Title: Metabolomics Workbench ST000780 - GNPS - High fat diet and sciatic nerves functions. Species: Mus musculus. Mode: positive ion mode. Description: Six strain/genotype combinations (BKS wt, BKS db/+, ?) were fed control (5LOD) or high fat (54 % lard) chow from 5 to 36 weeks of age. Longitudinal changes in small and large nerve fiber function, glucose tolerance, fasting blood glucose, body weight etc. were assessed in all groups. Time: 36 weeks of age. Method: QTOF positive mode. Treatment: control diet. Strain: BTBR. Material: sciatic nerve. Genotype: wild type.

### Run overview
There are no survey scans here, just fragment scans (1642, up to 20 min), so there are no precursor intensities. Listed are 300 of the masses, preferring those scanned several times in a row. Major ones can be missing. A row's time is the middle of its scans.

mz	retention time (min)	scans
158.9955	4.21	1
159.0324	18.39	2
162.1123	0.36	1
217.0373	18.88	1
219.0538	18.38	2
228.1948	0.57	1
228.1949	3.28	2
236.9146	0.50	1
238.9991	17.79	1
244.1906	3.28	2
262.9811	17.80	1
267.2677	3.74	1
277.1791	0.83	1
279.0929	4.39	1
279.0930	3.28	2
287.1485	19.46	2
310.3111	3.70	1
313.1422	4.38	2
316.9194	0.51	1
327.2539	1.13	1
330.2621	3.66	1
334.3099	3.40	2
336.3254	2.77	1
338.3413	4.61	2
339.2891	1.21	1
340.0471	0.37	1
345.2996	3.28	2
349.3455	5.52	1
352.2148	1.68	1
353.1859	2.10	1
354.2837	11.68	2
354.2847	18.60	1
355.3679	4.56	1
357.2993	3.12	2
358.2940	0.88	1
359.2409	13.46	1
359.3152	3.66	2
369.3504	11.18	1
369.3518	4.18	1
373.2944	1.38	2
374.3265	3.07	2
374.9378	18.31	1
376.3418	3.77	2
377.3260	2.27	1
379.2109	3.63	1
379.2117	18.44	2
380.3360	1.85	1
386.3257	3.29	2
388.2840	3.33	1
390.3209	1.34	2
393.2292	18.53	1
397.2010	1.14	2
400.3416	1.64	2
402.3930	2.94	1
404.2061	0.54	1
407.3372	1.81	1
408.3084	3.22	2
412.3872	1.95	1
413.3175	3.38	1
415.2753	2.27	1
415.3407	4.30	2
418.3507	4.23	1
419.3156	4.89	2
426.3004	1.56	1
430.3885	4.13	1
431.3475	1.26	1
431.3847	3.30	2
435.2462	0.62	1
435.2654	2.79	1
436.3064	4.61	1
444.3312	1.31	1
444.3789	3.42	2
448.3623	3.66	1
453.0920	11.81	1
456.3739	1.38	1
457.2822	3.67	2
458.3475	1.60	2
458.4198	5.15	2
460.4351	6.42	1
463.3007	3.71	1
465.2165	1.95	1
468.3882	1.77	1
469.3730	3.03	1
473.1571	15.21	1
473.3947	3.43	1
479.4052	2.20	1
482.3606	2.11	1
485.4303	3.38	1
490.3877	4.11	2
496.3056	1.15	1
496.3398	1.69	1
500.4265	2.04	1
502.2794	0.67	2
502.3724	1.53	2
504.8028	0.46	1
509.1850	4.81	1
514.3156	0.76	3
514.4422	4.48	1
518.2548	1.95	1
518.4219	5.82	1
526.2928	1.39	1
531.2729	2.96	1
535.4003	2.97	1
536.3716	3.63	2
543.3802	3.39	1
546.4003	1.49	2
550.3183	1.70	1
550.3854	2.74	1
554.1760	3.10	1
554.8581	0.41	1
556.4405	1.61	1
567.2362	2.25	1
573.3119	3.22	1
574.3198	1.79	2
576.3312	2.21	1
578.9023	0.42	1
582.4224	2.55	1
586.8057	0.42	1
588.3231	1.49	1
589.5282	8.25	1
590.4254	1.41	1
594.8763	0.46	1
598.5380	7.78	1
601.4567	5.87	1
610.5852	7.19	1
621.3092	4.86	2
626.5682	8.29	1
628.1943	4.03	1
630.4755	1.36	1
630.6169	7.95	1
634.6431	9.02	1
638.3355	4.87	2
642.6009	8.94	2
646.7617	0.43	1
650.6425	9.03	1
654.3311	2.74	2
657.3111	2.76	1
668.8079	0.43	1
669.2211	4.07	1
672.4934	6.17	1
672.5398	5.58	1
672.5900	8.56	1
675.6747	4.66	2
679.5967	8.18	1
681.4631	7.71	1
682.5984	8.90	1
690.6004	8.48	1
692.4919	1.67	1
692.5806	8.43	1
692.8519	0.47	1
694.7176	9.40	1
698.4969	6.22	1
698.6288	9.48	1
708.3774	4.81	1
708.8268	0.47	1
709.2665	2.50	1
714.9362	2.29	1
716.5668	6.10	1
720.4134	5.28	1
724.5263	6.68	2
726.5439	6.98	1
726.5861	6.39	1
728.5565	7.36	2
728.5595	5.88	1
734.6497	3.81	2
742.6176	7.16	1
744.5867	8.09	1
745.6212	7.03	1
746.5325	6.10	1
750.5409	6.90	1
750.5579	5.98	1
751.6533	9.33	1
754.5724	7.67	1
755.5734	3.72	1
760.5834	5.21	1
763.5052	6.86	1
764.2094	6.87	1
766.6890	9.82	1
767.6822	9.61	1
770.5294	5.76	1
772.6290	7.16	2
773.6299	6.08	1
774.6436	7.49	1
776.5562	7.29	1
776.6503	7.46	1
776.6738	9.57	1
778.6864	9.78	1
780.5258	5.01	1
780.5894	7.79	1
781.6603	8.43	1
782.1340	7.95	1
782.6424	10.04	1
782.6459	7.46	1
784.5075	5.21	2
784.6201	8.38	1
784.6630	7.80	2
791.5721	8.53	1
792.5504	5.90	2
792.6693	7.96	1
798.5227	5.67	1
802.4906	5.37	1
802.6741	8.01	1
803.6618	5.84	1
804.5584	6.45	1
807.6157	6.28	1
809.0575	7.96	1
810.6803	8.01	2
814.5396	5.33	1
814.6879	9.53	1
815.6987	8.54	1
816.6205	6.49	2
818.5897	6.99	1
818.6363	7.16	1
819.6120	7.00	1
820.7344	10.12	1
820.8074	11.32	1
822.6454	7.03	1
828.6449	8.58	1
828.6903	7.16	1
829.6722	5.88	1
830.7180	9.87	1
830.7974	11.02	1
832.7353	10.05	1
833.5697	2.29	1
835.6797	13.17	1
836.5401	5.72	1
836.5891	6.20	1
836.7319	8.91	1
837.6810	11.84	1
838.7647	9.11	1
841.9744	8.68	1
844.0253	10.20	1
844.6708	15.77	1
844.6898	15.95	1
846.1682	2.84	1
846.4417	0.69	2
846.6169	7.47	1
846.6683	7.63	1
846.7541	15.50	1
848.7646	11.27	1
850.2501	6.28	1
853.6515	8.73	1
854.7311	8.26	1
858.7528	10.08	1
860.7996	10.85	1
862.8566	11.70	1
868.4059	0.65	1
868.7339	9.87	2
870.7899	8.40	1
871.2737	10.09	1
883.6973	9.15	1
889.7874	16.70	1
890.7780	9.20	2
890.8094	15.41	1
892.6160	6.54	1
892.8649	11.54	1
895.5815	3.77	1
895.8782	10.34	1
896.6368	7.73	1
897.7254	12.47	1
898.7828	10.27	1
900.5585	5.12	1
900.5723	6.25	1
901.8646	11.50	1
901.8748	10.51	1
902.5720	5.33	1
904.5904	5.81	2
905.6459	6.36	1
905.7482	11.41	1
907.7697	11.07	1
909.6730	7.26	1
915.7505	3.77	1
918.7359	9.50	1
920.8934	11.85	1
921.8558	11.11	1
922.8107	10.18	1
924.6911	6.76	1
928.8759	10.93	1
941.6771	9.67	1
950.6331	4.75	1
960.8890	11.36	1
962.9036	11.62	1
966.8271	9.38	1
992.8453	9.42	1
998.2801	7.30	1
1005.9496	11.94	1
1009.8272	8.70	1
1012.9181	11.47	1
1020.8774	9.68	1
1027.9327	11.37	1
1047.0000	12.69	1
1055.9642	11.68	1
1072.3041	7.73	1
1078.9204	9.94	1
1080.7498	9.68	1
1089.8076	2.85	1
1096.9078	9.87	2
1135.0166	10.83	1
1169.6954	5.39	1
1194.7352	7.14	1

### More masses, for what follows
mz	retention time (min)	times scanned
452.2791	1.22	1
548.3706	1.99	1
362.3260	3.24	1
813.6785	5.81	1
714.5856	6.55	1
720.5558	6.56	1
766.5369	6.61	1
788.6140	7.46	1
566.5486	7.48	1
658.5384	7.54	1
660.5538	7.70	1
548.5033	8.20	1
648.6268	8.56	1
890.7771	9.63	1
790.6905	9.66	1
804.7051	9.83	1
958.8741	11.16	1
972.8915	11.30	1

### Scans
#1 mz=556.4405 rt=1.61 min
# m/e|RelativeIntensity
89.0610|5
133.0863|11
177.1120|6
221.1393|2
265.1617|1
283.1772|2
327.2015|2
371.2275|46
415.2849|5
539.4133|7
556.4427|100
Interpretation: [M+NH4]+ of C28H58O9; probably Octaethylene glycol monododecyl ether, CCCCCCCCCCCCOCCOCCOCCOCCOCCOCCOCCOCCO or a near isomer. Confidence 0.71. Likely class: Organooxygen compounds.
Fragment ions:
- 89.0610: C4H9O2+
- 133.0863: C6H13O3+
- 177.1120: C8H17O4+
- 221.1393: C10H21O5+
- 327.2015: C14H31O8+
- 371.2275: C16H35O9+
- 539.4133: C28H59O9+
- 556.4427: C28H62NO9+ (precursor)

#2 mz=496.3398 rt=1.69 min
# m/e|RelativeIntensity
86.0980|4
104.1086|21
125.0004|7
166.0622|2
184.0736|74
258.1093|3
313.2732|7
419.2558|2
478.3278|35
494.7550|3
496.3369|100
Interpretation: Lipid: LPC 16:0 (C24H50NO7P, [M+H]+).
Fragment ions:
- 125.0004: C2H6O4P+
- 184.0736: C5H15NO4P+
- 258.1093: C8H21NO6P+
- 313.2732: C19H37O3+
- 478.3278: C24H49NO6P+
- 496.3369: C24H51NO7P+ (precursor)

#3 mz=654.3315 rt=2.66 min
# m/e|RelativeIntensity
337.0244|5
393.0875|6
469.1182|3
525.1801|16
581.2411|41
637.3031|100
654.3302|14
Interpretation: [M+NH4]+ of C33H50O8P2; best candidate, uncertain: CC(C)(C)c1ccc(OP2(=O)OCC3(CO2)COP(=O)(Oc2ccc(C(C)(C)C)cc2C(C)(C)C)OC3)c(C(C)(C)C)c1. Confidence 0.63.
Fragment ions:
- 337.0244: C11H15O8P2+
- 393.0875: C15H23O8P2+
- 525.1801: C25H35O8P2+
- 581.2411: C29H43O8P2+
- 637.3031: C33H51O8P2+
- 654.3302: C33H54NO8P2+ (precursor)
Structure candidates for C33H50O8P2 [M+NH4]+, most likely first:
- CC(C)(C)c1ccc(OP2(=O)OCC3(CO2)COP(=O)(Oc2ccc(C(C)(C)C)cc2C(C)(C)C)OC3)c(C(C)(C)C)c1, p=0.63
- not listed, p=0.37

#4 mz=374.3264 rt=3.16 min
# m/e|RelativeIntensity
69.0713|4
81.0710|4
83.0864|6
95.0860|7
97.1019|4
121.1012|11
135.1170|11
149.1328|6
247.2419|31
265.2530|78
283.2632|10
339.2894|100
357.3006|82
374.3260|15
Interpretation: Lipid MG 18:1 (C21H40O4, [M+NH4]+); chains and positions are not fixed. Confidence 0.91.
Fragment ions:
- 69.0713: C5H9+
- 81.0710: C6H9+
- 83.0864: C6H11+
- 95.0860: C7H11+
- 121.1012: C9H13+
- 135.1170: C10H15+
- 149.1328: C11H17+
- 247.2419: C18H31+
- 265.2530: C18H33O+
- 283.2632: C18H35O2+
- 339.2894: C21H39O3+
- 357.3006: C21H41O4+
- 374.3260: C21H44NO4+ (precursor)

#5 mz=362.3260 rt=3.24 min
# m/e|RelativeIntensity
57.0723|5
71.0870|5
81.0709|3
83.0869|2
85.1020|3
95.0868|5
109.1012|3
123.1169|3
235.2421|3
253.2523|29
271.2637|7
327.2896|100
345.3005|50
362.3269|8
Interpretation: Likely the lipid MG 17:0 (C20H40O4, [M+NH4]+). Confidence 0.83.
Fragment ions:
- 95.0868: C7H11+
- 253.2523: C17H33O+
- 271.2637: C17H35O2+
- 327.2896: C20H39O3+
- 345.3005: C20H41O4+
- 362.3269: C20H44NO4+ (precursor)

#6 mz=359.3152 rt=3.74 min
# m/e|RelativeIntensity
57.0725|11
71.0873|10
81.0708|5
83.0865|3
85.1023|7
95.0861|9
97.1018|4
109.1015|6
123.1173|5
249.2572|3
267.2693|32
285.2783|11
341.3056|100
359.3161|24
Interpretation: [M+H]+ of C21H42O4. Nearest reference: MG 18:0; the fit is partial. Class: monoacylglycerol.
Fragment ions:
- 81.0708: C6H9+
- 83.0865: C6H11+
- 85.1023: C6H13+
- 95.0861: C7H11+
- 97.1018: C7H13+
- 109.1015: C8H13+
- 123.1173: C9H15+
- 249.2572: C18H33+
- 267.2693: C18H35O+
- 285.2783: C18H37O2+
- 341.3056: C21H41O3+
- 359.3161: C21H43O4+ (precursor)

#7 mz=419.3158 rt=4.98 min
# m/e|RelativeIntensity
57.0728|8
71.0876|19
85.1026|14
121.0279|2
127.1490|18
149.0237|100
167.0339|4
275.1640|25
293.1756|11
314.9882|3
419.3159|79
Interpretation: [M+H]+ of C26H42O4; probably Diisononyl phthalate, CC(C)CCCCCCOC(=O)c1ccccc1C(=O)OCCCCCCC(C)C or a near isomer. Confidence 0.76. Likely class: Benzene and substituted derivatives.
Fragment ions:
- 85.1026: C6H13+
- 127.1490: C9H19+
- 149.0237: C8H5O3+
- 275.1640: C17H23O3+
- 293.1756: C17H25O4+
- 419.3159: C26H43O4+ (precursor)

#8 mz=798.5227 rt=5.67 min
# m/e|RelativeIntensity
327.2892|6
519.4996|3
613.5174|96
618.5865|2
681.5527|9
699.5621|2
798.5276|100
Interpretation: Lipid: PS 37:4 (C43H76NO10P, [M+H]+).
Fragment ions:
- 327.2892: C20H39O3+
- 798.5276: C43H77NO10P+ (precursor)

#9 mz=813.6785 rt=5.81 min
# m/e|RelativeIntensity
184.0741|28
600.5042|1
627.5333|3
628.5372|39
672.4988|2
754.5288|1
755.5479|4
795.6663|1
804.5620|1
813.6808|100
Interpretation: Fragments are those of a sphingomyelin. Mass fits SM 42:2;O2, C47H93N2O6P, as [M+H]+.
Fragment ions:
- 184.0741: C5H15NO4P+
- 813.6808: C47H94N2O6P+ (precursor)

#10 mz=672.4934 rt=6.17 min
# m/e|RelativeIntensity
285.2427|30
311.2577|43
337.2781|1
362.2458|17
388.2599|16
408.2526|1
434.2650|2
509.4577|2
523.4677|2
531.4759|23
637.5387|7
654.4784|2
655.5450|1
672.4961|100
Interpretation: Tentatively the lipid PE O-32:3 (C37H70NO7P, [M+H]+). Confidence 0.63.
Fragment ions:
- 285.2427: C17H33O3+
- 311.2577: C19H35O3+
- 362.2458: C18H37NO4P+
- 388.2599: C20H39NO4P+
- 434.2650: C21H41NO6P+
- 509.4577: C32H61O4+
- 531.4759: C35H63O3+
- 672.4961: C37H71NO7P+ (precursor)

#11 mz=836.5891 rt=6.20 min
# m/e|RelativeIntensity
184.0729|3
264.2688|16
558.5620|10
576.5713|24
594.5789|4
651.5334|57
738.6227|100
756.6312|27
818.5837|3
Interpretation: Lipid SHexCer 38:1;O2 (C44H85NO11S, [M+H]+); chains and positions are not fixed. Confidence 0.97.
Fragment ions:
- 264.2688: C18H34N+
- 558.5620: C38H72NO+
- 576.5713: C38H74NO2+
- 651.5334: C43H71O4+
- 738.6227: C44H84NO7+

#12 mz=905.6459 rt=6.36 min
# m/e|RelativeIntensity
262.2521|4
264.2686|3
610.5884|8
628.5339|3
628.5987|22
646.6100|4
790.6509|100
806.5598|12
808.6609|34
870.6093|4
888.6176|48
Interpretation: Tentatively the lipid SHexCer 42:3;O2 (C48H89NO11S, [M+NH4]+). Confidence 0.54.
Fragment ions:
- 262.2521: C18H32N+
- 806.5598: C46H80NO8S+

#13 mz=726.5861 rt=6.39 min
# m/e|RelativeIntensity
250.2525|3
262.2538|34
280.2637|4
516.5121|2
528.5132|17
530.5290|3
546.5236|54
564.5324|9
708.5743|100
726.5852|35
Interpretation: Likely the lipid HexCer 36:2;O2 (C42H79NO8, [M+H]+). Confidence 0.72.
Fragment ions:
- 262.2538: C18H32N+
- 280.2637: C18H34NO+
- 546.5236: C36H68NO2+
- 708.5743: C42H78NO7+
- 726.5852: C42H80NO8+ (precursor)

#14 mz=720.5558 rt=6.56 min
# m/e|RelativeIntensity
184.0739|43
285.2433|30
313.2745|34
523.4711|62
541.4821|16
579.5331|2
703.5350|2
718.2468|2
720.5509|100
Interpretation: Lipid: MGDG 14:0_16:0 (C39H74O10, [M+NH4]+). Branching and the place of the chain on the backbone are not determined.
Fragment ions:
- 285.2433: C17H33O3+
- 313.2745: C19H37O3+
- 523.4711: C33H63O4+
- 541.4821: C33H65O5+

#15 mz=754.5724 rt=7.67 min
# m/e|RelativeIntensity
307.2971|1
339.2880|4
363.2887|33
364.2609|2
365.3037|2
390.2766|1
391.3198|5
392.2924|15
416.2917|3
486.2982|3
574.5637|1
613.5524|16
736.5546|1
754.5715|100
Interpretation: Tentatively the lipid PE O-38:4 (C43H80NO7P, [M+H]+). Confidence 0.59.
Fragment ions:
- 339.2880: C21H39O3+
- 363.2887: C23H39O3+
- 364.2609: C18H39NO4P+
- 365.3037: C23H41O3+
- 391.3198: C25H43O3+
- 392.2924: C20H43NO4P+
- 416.2917: C22H43NO4P+
- 486.2982: C25H45NO6P+
- 754.5715: C43H81NO7P+ (precursor)

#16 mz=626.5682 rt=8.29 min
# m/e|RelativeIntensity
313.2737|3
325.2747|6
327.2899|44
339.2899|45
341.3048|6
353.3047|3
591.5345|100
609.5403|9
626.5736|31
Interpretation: Level 3: DG 17:0_18:1 | C38H72O5 | [M+NH4]+.
Fragment ions:
- 325.2747: C20H37O3+
- 327.2899: C20H39O3+
- 339.2899: C21H39O3+
- 341.3048: C21H41O3+
- 591.5345: C38H71O4+
- 626.5736: C38H76NO5+ (precursor)

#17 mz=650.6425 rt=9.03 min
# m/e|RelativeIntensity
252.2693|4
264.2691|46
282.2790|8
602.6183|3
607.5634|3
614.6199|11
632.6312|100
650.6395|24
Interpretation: Level 3: Cer 18:1;O2/24:0 | C42H83NO3 | [M+H]+. Double-bond positions are not determined.
Fragment ions:
- 252.2693: C17H34N+
- 264.2691: C18H34N+
- 282.2790: C18H36NO+
- 650.6395: C42H84NO3+ (precursor)

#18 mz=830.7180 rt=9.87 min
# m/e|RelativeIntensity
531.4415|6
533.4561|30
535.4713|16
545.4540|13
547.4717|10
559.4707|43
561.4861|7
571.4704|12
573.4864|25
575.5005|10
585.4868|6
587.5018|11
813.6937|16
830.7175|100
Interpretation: triacylglycerol; TG 49:4; C52H92O6; [M+NH4]+.
Fragment ions:
- 531.4415: C34H59O4+
- 533.4561: C34H61O4+
- 535.4713: C34H63O4+
- 547.4717: C35H63O4+
- 559.4707: C36H63O4+
- 561.4861: C36H65O4+
- 571.4704: C37H63O4+
- 573.4864: C37H65O4+
- 585.4868: C38H65O4+
- 587.5018: C38H67O4+
- 813.6937: C52H93O6+
- 830.7175: C52H96NO6+ (precursor)

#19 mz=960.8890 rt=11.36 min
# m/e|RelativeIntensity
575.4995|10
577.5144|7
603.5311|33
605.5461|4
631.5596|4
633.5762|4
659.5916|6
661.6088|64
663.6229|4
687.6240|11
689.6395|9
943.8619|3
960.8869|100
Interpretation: Lipid: TG 58:2 (C61H114O6, [M+NH4]+).

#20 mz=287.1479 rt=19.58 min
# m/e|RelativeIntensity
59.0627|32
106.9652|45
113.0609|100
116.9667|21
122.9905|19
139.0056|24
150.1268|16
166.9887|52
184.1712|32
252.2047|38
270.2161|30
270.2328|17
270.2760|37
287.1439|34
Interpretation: [M+H]+ of C14H22O6, probably C=C(C)C(=O)OCCOCCOCCOC(=O)C(=C)C.

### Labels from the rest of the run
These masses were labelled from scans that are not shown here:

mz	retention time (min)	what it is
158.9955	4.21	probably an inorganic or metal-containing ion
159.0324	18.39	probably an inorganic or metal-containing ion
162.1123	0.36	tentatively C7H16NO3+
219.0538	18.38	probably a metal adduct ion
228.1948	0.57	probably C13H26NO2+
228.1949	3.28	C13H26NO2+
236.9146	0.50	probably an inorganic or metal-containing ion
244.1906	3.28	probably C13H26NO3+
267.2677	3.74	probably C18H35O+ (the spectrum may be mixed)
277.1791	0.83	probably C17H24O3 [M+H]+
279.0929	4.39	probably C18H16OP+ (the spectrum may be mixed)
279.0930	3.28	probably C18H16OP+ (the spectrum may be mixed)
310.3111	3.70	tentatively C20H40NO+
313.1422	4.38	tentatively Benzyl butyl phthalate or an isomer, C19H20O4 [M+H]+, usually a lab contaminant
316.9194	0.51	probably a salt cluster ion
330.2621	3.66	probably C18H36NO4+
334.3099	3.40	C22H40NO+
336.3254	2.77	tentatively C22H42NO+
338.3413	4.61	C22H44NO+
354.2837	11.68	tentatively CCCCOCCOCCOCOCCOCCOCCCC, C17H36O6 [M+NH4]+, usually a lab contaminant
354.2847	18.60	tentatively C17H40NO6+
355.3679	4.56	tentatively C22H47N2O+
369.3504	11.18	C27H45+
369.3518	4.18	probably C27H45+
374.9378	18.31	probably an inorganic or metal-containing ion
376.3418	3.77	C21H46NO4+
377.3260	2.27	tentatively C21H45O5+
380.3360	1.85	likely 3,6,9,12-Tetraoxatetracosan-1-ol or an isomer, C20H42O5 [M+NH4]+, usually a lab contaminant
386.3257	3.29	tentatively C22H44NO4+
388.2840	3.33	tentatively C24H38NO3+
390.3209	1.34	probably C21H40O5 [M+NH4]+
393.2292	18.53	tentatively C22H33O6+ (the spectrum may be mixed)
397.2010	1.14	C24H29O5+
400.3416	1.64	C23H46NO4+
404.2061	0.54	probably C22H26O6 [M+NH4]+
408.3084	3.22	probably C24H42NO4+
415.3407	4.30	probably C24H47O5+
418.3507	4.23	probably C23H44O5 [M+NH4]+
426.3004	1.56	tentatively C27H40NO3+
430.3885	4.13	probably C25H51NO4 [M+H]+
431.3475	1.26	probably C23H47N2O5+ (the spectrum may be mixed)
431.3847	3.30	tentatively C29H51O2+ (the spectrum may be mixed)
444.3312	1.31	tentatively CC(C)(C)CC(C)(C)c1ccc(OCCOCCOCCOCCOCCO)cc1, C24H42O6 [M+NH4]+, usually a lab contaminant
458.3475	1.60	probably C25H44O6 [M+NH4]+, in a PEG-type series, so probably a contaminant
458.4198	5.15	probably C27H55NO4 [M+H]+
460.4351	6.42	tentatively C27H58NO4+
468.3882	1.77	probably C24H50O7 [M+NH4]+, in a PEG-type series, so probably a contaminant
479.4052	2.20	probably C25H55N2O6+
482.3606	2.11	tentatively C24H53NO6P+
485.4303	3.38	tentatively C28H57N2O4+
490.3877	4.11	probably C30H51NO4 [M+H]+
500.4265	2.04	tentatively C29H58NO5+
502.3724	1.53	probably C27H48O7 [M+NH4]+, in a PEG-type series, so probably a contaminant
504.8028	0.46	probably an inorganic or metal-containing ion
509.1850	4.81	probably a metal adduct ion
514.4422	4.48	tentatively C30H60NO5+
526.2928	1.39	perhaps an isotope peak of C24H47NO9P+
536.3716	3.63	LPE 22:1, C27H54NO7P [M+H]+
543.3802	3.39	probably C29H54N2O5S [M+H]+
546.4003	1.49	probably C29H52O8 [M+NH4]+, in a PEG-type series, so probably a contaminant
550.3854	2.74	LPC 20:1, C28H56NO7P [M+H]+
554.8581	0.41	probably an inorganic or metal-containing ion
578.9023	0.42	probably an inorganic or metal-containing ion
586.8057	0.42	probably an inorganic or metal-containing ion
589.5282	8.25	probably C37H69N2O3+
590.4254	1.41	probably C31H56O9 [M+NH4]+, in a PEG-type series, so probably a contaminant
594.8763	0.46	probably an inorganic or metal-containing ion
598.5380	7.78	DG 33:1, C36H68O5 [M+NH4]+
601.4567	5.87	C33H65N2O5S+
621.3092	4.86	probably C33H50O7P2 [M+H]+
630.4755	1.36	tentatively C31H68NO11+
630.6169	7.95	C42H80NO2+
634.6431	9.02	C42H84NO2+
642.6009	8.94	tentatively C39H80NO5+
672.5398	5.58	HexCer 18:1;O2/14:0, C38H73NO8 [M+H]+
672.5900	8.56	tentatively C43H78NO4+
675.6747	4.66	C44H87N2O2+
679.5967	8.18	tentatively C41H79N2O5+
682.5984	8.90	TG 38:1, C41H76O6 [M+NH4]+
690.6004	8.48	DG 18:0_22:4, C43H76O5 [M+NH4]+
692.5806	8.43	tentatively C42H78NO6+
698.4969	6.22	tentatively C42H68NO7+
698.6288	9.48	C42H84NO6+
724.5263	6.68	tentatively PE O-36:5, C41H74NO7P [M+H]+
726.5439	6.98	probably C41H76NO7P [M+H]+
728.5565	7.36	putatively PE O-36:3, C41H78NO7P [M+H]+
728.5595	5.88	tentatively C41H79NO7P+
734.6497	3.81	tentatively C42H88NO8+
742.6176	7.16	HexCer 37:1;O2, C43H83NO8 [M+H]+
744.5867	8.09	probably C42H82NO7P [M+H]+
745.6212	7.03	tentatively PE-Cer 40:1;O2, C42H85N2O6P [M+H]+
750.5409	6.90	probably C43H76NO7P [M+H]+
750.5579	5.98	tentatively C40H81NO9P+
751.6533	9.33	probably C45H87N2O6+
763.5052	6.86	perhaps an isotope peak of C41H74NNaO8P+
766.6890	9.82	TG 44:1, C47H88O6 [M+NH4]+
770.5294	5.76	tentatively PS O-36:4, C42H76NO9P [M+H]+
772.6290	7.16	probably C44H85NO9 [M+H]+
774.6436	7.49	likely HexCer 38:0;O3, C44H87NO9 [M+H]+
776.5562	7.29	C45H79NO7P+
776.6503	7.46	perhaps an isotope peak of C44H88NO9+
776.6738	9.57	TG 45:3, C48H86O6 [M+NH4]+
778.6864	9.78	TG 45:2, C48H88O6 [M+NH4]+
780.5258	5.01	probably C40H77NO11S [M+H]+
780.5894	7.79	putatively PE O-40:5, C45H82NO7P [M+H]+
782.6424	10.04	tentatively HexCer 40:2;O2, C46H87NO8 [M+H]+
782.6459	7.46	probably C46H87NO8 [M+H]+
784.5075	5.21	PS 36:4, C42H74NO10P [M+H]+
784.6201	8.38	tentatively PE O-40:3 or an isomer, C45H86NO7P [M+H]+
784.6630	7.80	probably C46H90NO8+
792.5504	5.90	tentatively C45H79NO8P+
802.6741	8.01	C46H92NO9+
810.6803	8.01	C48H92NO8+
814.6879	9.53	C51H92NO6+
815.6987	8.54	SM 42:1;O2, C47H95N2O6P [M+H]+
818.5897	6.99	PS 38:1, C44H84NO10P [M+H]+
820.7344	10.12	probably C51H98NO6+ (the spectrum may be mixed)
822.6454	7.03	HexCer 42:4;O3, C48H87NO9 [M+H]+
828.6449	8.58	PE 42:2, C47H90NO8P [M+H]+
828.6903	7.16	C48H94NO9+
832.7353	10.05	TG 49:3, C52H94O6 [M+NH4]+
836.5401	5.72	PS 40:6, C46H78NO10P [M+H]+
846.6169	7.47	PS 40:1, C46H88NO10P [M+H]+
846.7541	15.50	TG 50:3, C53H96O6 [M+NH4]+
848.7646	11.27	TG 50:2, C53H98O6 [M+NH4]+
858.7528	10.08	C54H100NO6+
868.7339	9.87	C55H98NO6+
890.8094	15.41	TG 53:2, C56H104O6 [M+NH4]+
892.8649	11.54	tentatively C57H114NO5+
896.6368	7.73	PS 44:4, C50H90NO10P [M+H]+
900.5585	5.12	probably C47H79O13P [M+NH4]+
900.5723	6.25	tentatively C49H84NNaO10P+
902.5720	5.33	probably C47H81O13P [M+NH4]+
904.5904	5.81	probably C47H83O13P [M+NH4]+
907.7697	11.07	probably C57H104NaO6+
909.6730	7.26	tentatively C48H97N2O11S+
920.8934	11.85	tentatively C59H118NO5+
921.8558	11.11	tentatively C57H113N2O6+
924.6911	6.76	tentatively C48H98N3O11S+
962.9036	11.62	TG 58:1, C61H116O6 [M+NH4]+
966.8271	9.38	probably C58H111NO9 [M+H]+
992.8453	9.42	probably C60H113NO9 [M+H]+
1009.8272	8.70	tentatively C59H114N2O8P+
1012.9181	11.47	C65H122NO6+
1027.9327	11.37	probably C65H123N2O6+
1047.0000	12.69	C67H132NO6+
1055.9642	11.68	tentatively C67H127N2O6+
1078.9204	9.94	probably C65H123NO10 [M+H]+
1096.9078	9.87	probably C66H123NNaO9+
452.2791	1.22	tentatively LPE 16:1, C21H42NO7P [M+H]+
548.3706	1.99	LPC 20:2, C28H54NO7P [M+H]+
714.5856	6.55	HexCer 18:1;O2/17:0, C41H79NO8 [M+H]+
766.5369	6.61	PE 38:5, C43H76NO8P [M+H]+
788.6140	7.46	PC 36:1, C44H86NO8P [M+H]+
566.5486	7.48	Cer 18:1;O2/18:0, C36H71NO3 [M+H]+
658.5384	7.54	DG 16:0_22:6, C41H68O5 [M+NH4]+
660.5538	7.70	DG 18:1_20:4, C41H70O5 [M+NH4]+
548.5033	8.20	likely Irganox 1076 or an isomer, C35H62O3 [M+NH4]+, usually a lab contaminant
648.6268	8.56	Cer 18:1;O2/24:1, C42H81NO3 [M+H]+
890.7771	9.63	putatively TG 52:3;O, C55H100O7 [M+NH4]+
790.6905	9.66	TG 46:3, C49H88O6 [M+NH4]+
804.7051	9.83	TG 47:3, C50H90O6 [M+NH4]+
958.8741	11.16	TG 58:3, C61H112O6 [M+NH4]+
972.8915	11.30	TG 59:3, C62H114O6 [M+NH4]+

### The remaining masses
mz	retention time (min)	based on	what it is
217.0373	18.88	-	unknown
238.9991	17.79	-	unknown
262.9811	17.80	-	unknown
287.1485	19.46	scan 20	likely C=C(C)C(=O)OCCOCCOCCOC(=O)C(=C)C, C14H22O6 [M+H]+, usually a lab contaminant
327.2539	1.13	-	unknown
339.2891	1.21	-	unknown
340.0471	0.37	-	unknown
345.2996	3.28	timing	probably [M+H]+ of the molecule that gives 362.3260 (likely MG 17:0)
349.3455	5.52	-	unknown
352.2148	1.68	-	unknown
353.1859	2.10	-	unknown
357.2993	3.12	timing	probably [M+H]+ of the molecule that gives 374.3265 (MG 18:1)
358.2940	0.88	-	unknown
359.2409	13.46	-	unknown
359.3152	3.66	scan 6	tentatively MG 18:0 or an isomer, C21H42O4 [M+H]+
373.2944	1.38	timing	probably [M+H]+ of the molecule that gives 390.3209 (C21H40O5)
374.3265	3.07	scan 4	MG 18:1, C21H40O4 [M+NH4]+
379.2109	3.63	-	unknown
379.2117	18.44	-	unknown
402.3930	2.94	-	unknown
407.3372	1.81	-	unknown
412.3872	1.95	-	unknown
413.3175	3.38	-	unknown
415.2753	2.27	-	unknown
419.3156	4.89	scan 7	likely Diisononyl phthalate or an isomer, C26H42O4 [M+H]+, usually a lab contaminant
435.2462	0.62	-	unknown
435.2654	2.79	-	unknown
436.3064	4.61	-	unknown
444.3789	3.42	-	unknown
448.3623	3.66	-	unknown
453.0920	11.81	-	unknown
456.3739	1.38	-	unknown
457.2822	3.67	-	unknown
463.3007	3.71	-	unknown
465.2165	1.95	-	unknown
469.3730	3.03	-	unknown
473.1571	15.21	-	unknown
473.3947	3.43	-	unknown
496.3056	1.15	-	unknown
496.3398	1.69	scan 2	LPC 16:0, C24H50NO7P [M+H]+
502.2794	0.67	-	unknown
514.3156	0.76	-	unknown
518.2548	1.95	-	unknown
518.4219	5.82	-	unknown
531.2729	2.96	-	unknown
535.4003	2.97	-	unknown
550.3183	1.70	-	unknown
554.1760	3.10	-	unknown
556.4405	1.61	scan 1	likely Octaethylene glycol monododecyl ether or an isomer, C28H58O9 [M+NH4]+, usually a lab contaminant
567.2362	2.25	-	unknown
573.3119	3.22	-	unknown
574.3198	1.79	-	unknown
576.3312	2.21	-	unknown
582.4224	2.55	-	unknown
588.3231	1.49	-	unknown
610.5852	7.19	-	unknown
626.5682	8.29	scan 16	DG 17:0_18:1, C38H72O5 [M+NH4]+
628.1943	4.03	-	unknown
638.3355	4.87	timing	probably [M+NH4]+ of the molecule that gives 621.3092 (C33H50O7P2)
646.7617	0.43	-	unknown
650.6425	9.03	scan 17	Cer 18:1;O2/24:0, C42H83NO3 [M+H]+
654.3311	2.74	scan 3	tentatively CC(C)(C)c1ccc(OP2(=O)OCC3(CO2)COP(=O)(Oc2ccc(C(C)(C)C)cc2C(C)(C)C)OC3)c(C(C)(C)C)c1, C33H50O8P2 [M+NH4]+, usually a lab contaminant
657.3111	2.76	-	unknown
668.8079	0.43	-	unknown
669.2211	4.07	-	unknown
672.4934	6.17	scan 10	tentatively PE O-32:3, C37H70NO7P [M+H]+
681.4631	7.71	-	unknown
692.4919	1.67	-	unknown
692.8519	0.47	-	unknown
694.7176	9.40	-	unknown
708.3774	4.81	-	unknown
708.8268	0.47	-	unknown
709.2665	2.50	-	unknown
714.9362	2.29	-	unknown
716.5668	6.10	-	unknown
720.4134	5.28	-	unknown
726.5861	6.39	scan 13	likely HexCer 36:2;O2, C42H79NO8 [M+H]+
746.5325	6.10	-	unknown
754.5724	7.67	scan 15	tentatively PE O-38:4, C43H80NO7P [M+H]+
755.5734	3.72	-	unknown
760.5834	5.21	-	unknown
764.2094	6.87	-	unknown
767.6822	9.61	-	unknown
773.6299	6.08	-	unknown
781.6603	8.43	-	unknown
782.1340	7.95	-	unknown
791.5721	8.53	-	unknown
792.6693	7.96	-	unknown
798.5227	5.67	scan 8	PS 37:4, C43H76NO10P [M+H]+
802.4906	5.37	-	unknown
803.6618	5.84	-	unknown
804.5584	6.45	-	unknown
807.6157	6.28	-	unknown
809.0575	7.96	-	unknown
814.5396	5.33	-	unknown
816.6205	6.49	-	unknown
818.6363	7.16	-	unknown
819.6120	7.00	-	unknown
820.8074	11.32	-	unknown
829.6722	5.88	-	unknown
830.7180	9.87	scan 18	TG 49:4, C52H92O6 [M+NH4]+
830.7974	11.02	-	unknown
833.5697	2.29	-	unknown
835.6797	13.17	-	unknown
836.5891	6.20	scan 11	SHexCer 38:1;O2, C44H85NO11S [M+H]+
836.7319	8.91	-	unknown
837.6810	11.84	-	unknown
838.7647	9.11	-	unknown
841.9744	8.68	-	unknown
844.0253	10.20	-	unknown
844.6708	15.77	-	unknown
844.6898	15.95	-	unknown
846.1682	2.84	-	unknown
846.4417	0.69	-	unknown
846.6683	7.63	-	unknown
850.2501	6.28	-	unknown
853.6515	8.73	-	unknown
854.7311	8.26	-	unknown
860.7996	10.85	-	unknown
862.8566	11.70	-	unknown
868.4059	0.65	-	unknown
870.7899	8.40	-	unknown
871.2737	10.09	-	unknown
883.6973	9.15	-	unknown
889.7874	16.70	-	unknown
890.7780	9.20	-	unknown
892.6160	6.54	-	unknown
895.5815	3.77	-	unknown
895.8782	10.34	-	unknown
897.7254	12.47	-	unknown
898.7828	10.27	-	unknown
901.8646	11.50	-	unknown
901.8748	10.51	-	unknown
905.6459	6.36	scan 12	tentatively SHexCer 42:3;O2, C48H89NO11S [M+NH4]+
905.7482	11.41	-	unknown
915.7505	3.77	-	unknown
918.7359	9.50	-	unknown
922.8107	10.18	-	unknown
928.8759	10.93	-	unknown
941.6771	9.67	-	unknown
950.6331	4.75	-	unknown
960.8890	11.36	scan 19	TG 58:2, C61H114O6 [M+NH4]+
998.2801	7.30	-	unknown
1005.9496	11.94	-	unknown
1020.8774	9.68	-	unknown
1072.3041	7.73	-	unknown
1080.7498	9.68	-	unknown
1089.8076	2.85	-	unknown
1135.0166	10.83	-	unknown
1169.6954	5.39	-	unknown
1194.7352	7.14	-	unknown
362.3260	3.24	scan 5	likely MG 17:0, C20H40O4 [M+NH4]+
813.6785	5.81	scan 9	SM 42:2;O2, C47H93N2O6P [M+H]+
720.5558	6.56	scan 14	MGDG 14:0_16:0, C39H74O10 [M+NH4]+

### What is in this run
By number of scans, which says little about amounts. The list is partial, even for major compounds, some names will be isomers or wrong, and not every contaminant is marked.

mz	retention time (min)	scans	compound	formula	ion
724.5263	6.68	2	tentatively PE O-36:5	C41H74NO7P	[M+H]+
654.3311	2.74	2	tentatively CC(C)(C)c1ccc(OP2(=O)OCC3(CO2)COP(=O)(Oc2ccc(C(C)(C)C)cc2C(C)(C)C)OC3)c(C(C)(C)C)c1, usually a lab contaminant	C33H50O8P2	[M+NH4]+
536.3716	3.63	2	LPE 22:1	C27H54NO7P	[M+H]+
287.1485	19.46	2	likely C=C(C)C(=O)OCCOCCOCCOC(=O)C(=C)C, usually a lab contaminant	C14H22O6	[M+H]+
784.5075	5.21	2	PS 36:4	C42H74NO10P	[M+H]+
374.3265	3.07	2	MG 18:1	C21H40O4	[M+NH4]+
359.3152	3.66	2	tentatively MG 18:0 or an isomer	C21H42O4	[M+H]+
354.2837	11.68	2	tentatively CCCCOCCOCCOCOCCOCCOCCCC, usually a lab contaminant	C17H36O6	[M+NH4]+
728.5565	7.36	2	putatively PE O-36:3	C41H78NO7P	[M+H]+
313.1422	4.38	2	tentatively Benzyl butyl phthalate or an isomer, usually a lab contaminant	C19H20O4	[M+H]+
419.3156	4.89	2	likely Diisononyl phthalate or an isomer, usually a lab contaminant	C26H42O4	[M+H]+
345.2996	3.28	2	likely MG 17:0	C20H40O4	probably [M+H]+
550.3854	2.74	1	LPC 20:1	C28H56NO7P	[M+H]+
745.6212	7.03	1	tentatively PE-Cer 40:1;O2	C42H85N2O6P	[M+H]+
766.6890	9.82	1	TG 44:1	C47H88O6	[M+NH4]+
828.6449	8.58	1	PE 42:2	C47H90NO8P	[M+H]+
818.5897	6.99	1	PS 38:1	C44H84NO10P	[M+H]+
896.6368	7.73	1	PS 44:4	C50H90NO10P	[M+H]+
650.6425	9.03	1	Cer 18:1;O2/24:0	C42H83NO3	[M+H]+
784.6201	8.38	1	tentatively PE O-40:3 or an isomer	C45H86NO7P	[M+H]+
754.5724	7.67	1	tentatively PE O-38:4	C43H80NO7P	[M+H]+
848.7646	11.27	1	TG 50:2	C53H98O6	[M+NH4]+
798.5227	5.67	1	PS 37:4	C43H76NO10P	[M+H]+
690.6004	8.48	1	DG 18:0_22:4	C43H76O5	[M+NH4]+
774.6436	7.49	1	likely HexCer 38:0;O3	C44H87NO9	[M+H]+
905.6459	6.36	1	tentatively SHexCer 42:3;O2	C48H89NO11S	[M+NH4]+
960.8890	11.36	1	TG 58:2	C61H114O6	[M+NH4]+
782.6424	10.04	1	tentatively HexCer 40:2;O2	C46H87NO8	[M+H]+
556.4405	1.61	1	likely Octaethylene glycol monododecyl ether or an isomer, usually a lab contaminant	C28H58O9	[M+NH4]+
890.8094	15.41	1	TG 53:2	C56H104O6	[M+NH4]+
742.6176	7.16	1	HexCer 37:1;O2	C43H83NO8	[M+H]+
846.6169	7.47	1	PS 40:1	C46H88NO10P	[M+H]+
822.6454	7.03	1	HexCer 42:4;O3	C48H87NO9	[M+H]+
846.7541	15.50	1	TG 50:3	C53H96O6	[M+NH4]+
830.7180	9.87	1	TG 49:4	C52H92O6	[M+NH4]+
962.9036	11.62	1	TG 58:1	C61H116O6	[M+NH4]+
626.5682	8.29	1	DG 17:0_18:1	C38H72O5	[M+NH4]+
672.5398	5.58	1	HexCer 18:1;O2/14:0	C38H73NO8	[M+H]+
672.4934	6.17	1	tentatively PE O-32:3	C37H70NO7P	[M+H]+
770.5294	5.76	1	tentatively PS O-36:4	C42H76NO9P	[M+H]+
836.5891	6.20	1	SHexCer 38:1;O2	C44H85NO11S	[M+H]+
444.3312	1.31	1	tentatively CC(C)(C)CC(C)(C)c1ccc(OCCOCCOCCOCCOCCO)cc1, usually a lab contaminant	C24H42O6	[M+NH4]+
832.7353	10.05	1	TG 49:3	C52H94O6	[M+NH4]+
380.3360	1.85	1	likely 3,6,9,12-Tetraoxatetracosan-1-ol or an isomer, usually a lab contaminant	C20H42O5	[M+NH4]+
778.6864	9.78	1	TG 45:2	C48H88O6	[M+NH4]+
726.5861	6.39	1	likely HexCer 36:2;O2	C42H79NO8	[M+H]+
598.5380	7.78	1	DG 33:1	C36H68O5	[M+NH4]+
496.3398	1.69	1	LPC 16:0	C24H50NO7P	[M+H]+
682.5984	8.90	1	TG 38:1	C41H76O6	[M+NH4]+
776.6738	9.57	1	TG 45:3	C48H86O6	[M+NH4]+
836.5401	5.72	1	PS 40:6	C46H78NO10P	[M+H]+
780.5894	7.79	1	putatively PE O-40:5	C45H82NO7P	[M+H]+
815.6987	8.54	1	SM 42:1;O2	C47H95N2O6P	[M+H]+
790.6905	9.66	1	TG 46:3	C49H88O6	[M+NH4]+
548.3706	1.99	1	LPC 20:2	C28H54NO7P	[M+H]+
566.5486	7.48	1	Cer 18:1;O2/18:0	C36H71NO3	[M+H]+
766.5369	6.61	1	PE 38:5	C43H76NO8P	[M+H]+
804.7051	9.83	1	TG 47:3	C50H90O6	[M+NH4]+
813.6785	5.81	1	SM 42:2;O2	C47H93N2O6P	[M+H]+
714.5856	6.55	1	HexCer 18:1;O2/17:0	C41H79NO8	[M+H]+
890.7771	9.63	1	putatively TG 52:3;O	C55H100O7	[M+NH4]+
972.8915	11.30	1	TG 59:3	C62H114O6	[M+NH4]+
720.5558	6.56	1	MGDG 14:0_16:0	C39H74O10	[M+NH4]+
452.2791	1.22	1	tentatively LPE 16:1	C21H42NO7P	[M+H]+
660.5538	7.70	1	DG 18:1_20:4	C41H70O5	[M+NH4]+
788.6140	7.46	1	PC 36:1	C44H86NO8P	[M+H]+
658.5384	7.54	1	DG 16:0_22:6	C41H68O5	[M+NH4]+
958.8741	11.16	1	TG 58:3	C61H112O6	[M+NH4]+
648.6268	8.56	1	Cer 18:1;O2/24:1	C42H81NO3	[M+H]+
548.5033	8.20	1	likely Irganox 1076 or an isomer, usually a lab contaminant	C35H62O3	[M+NH4]+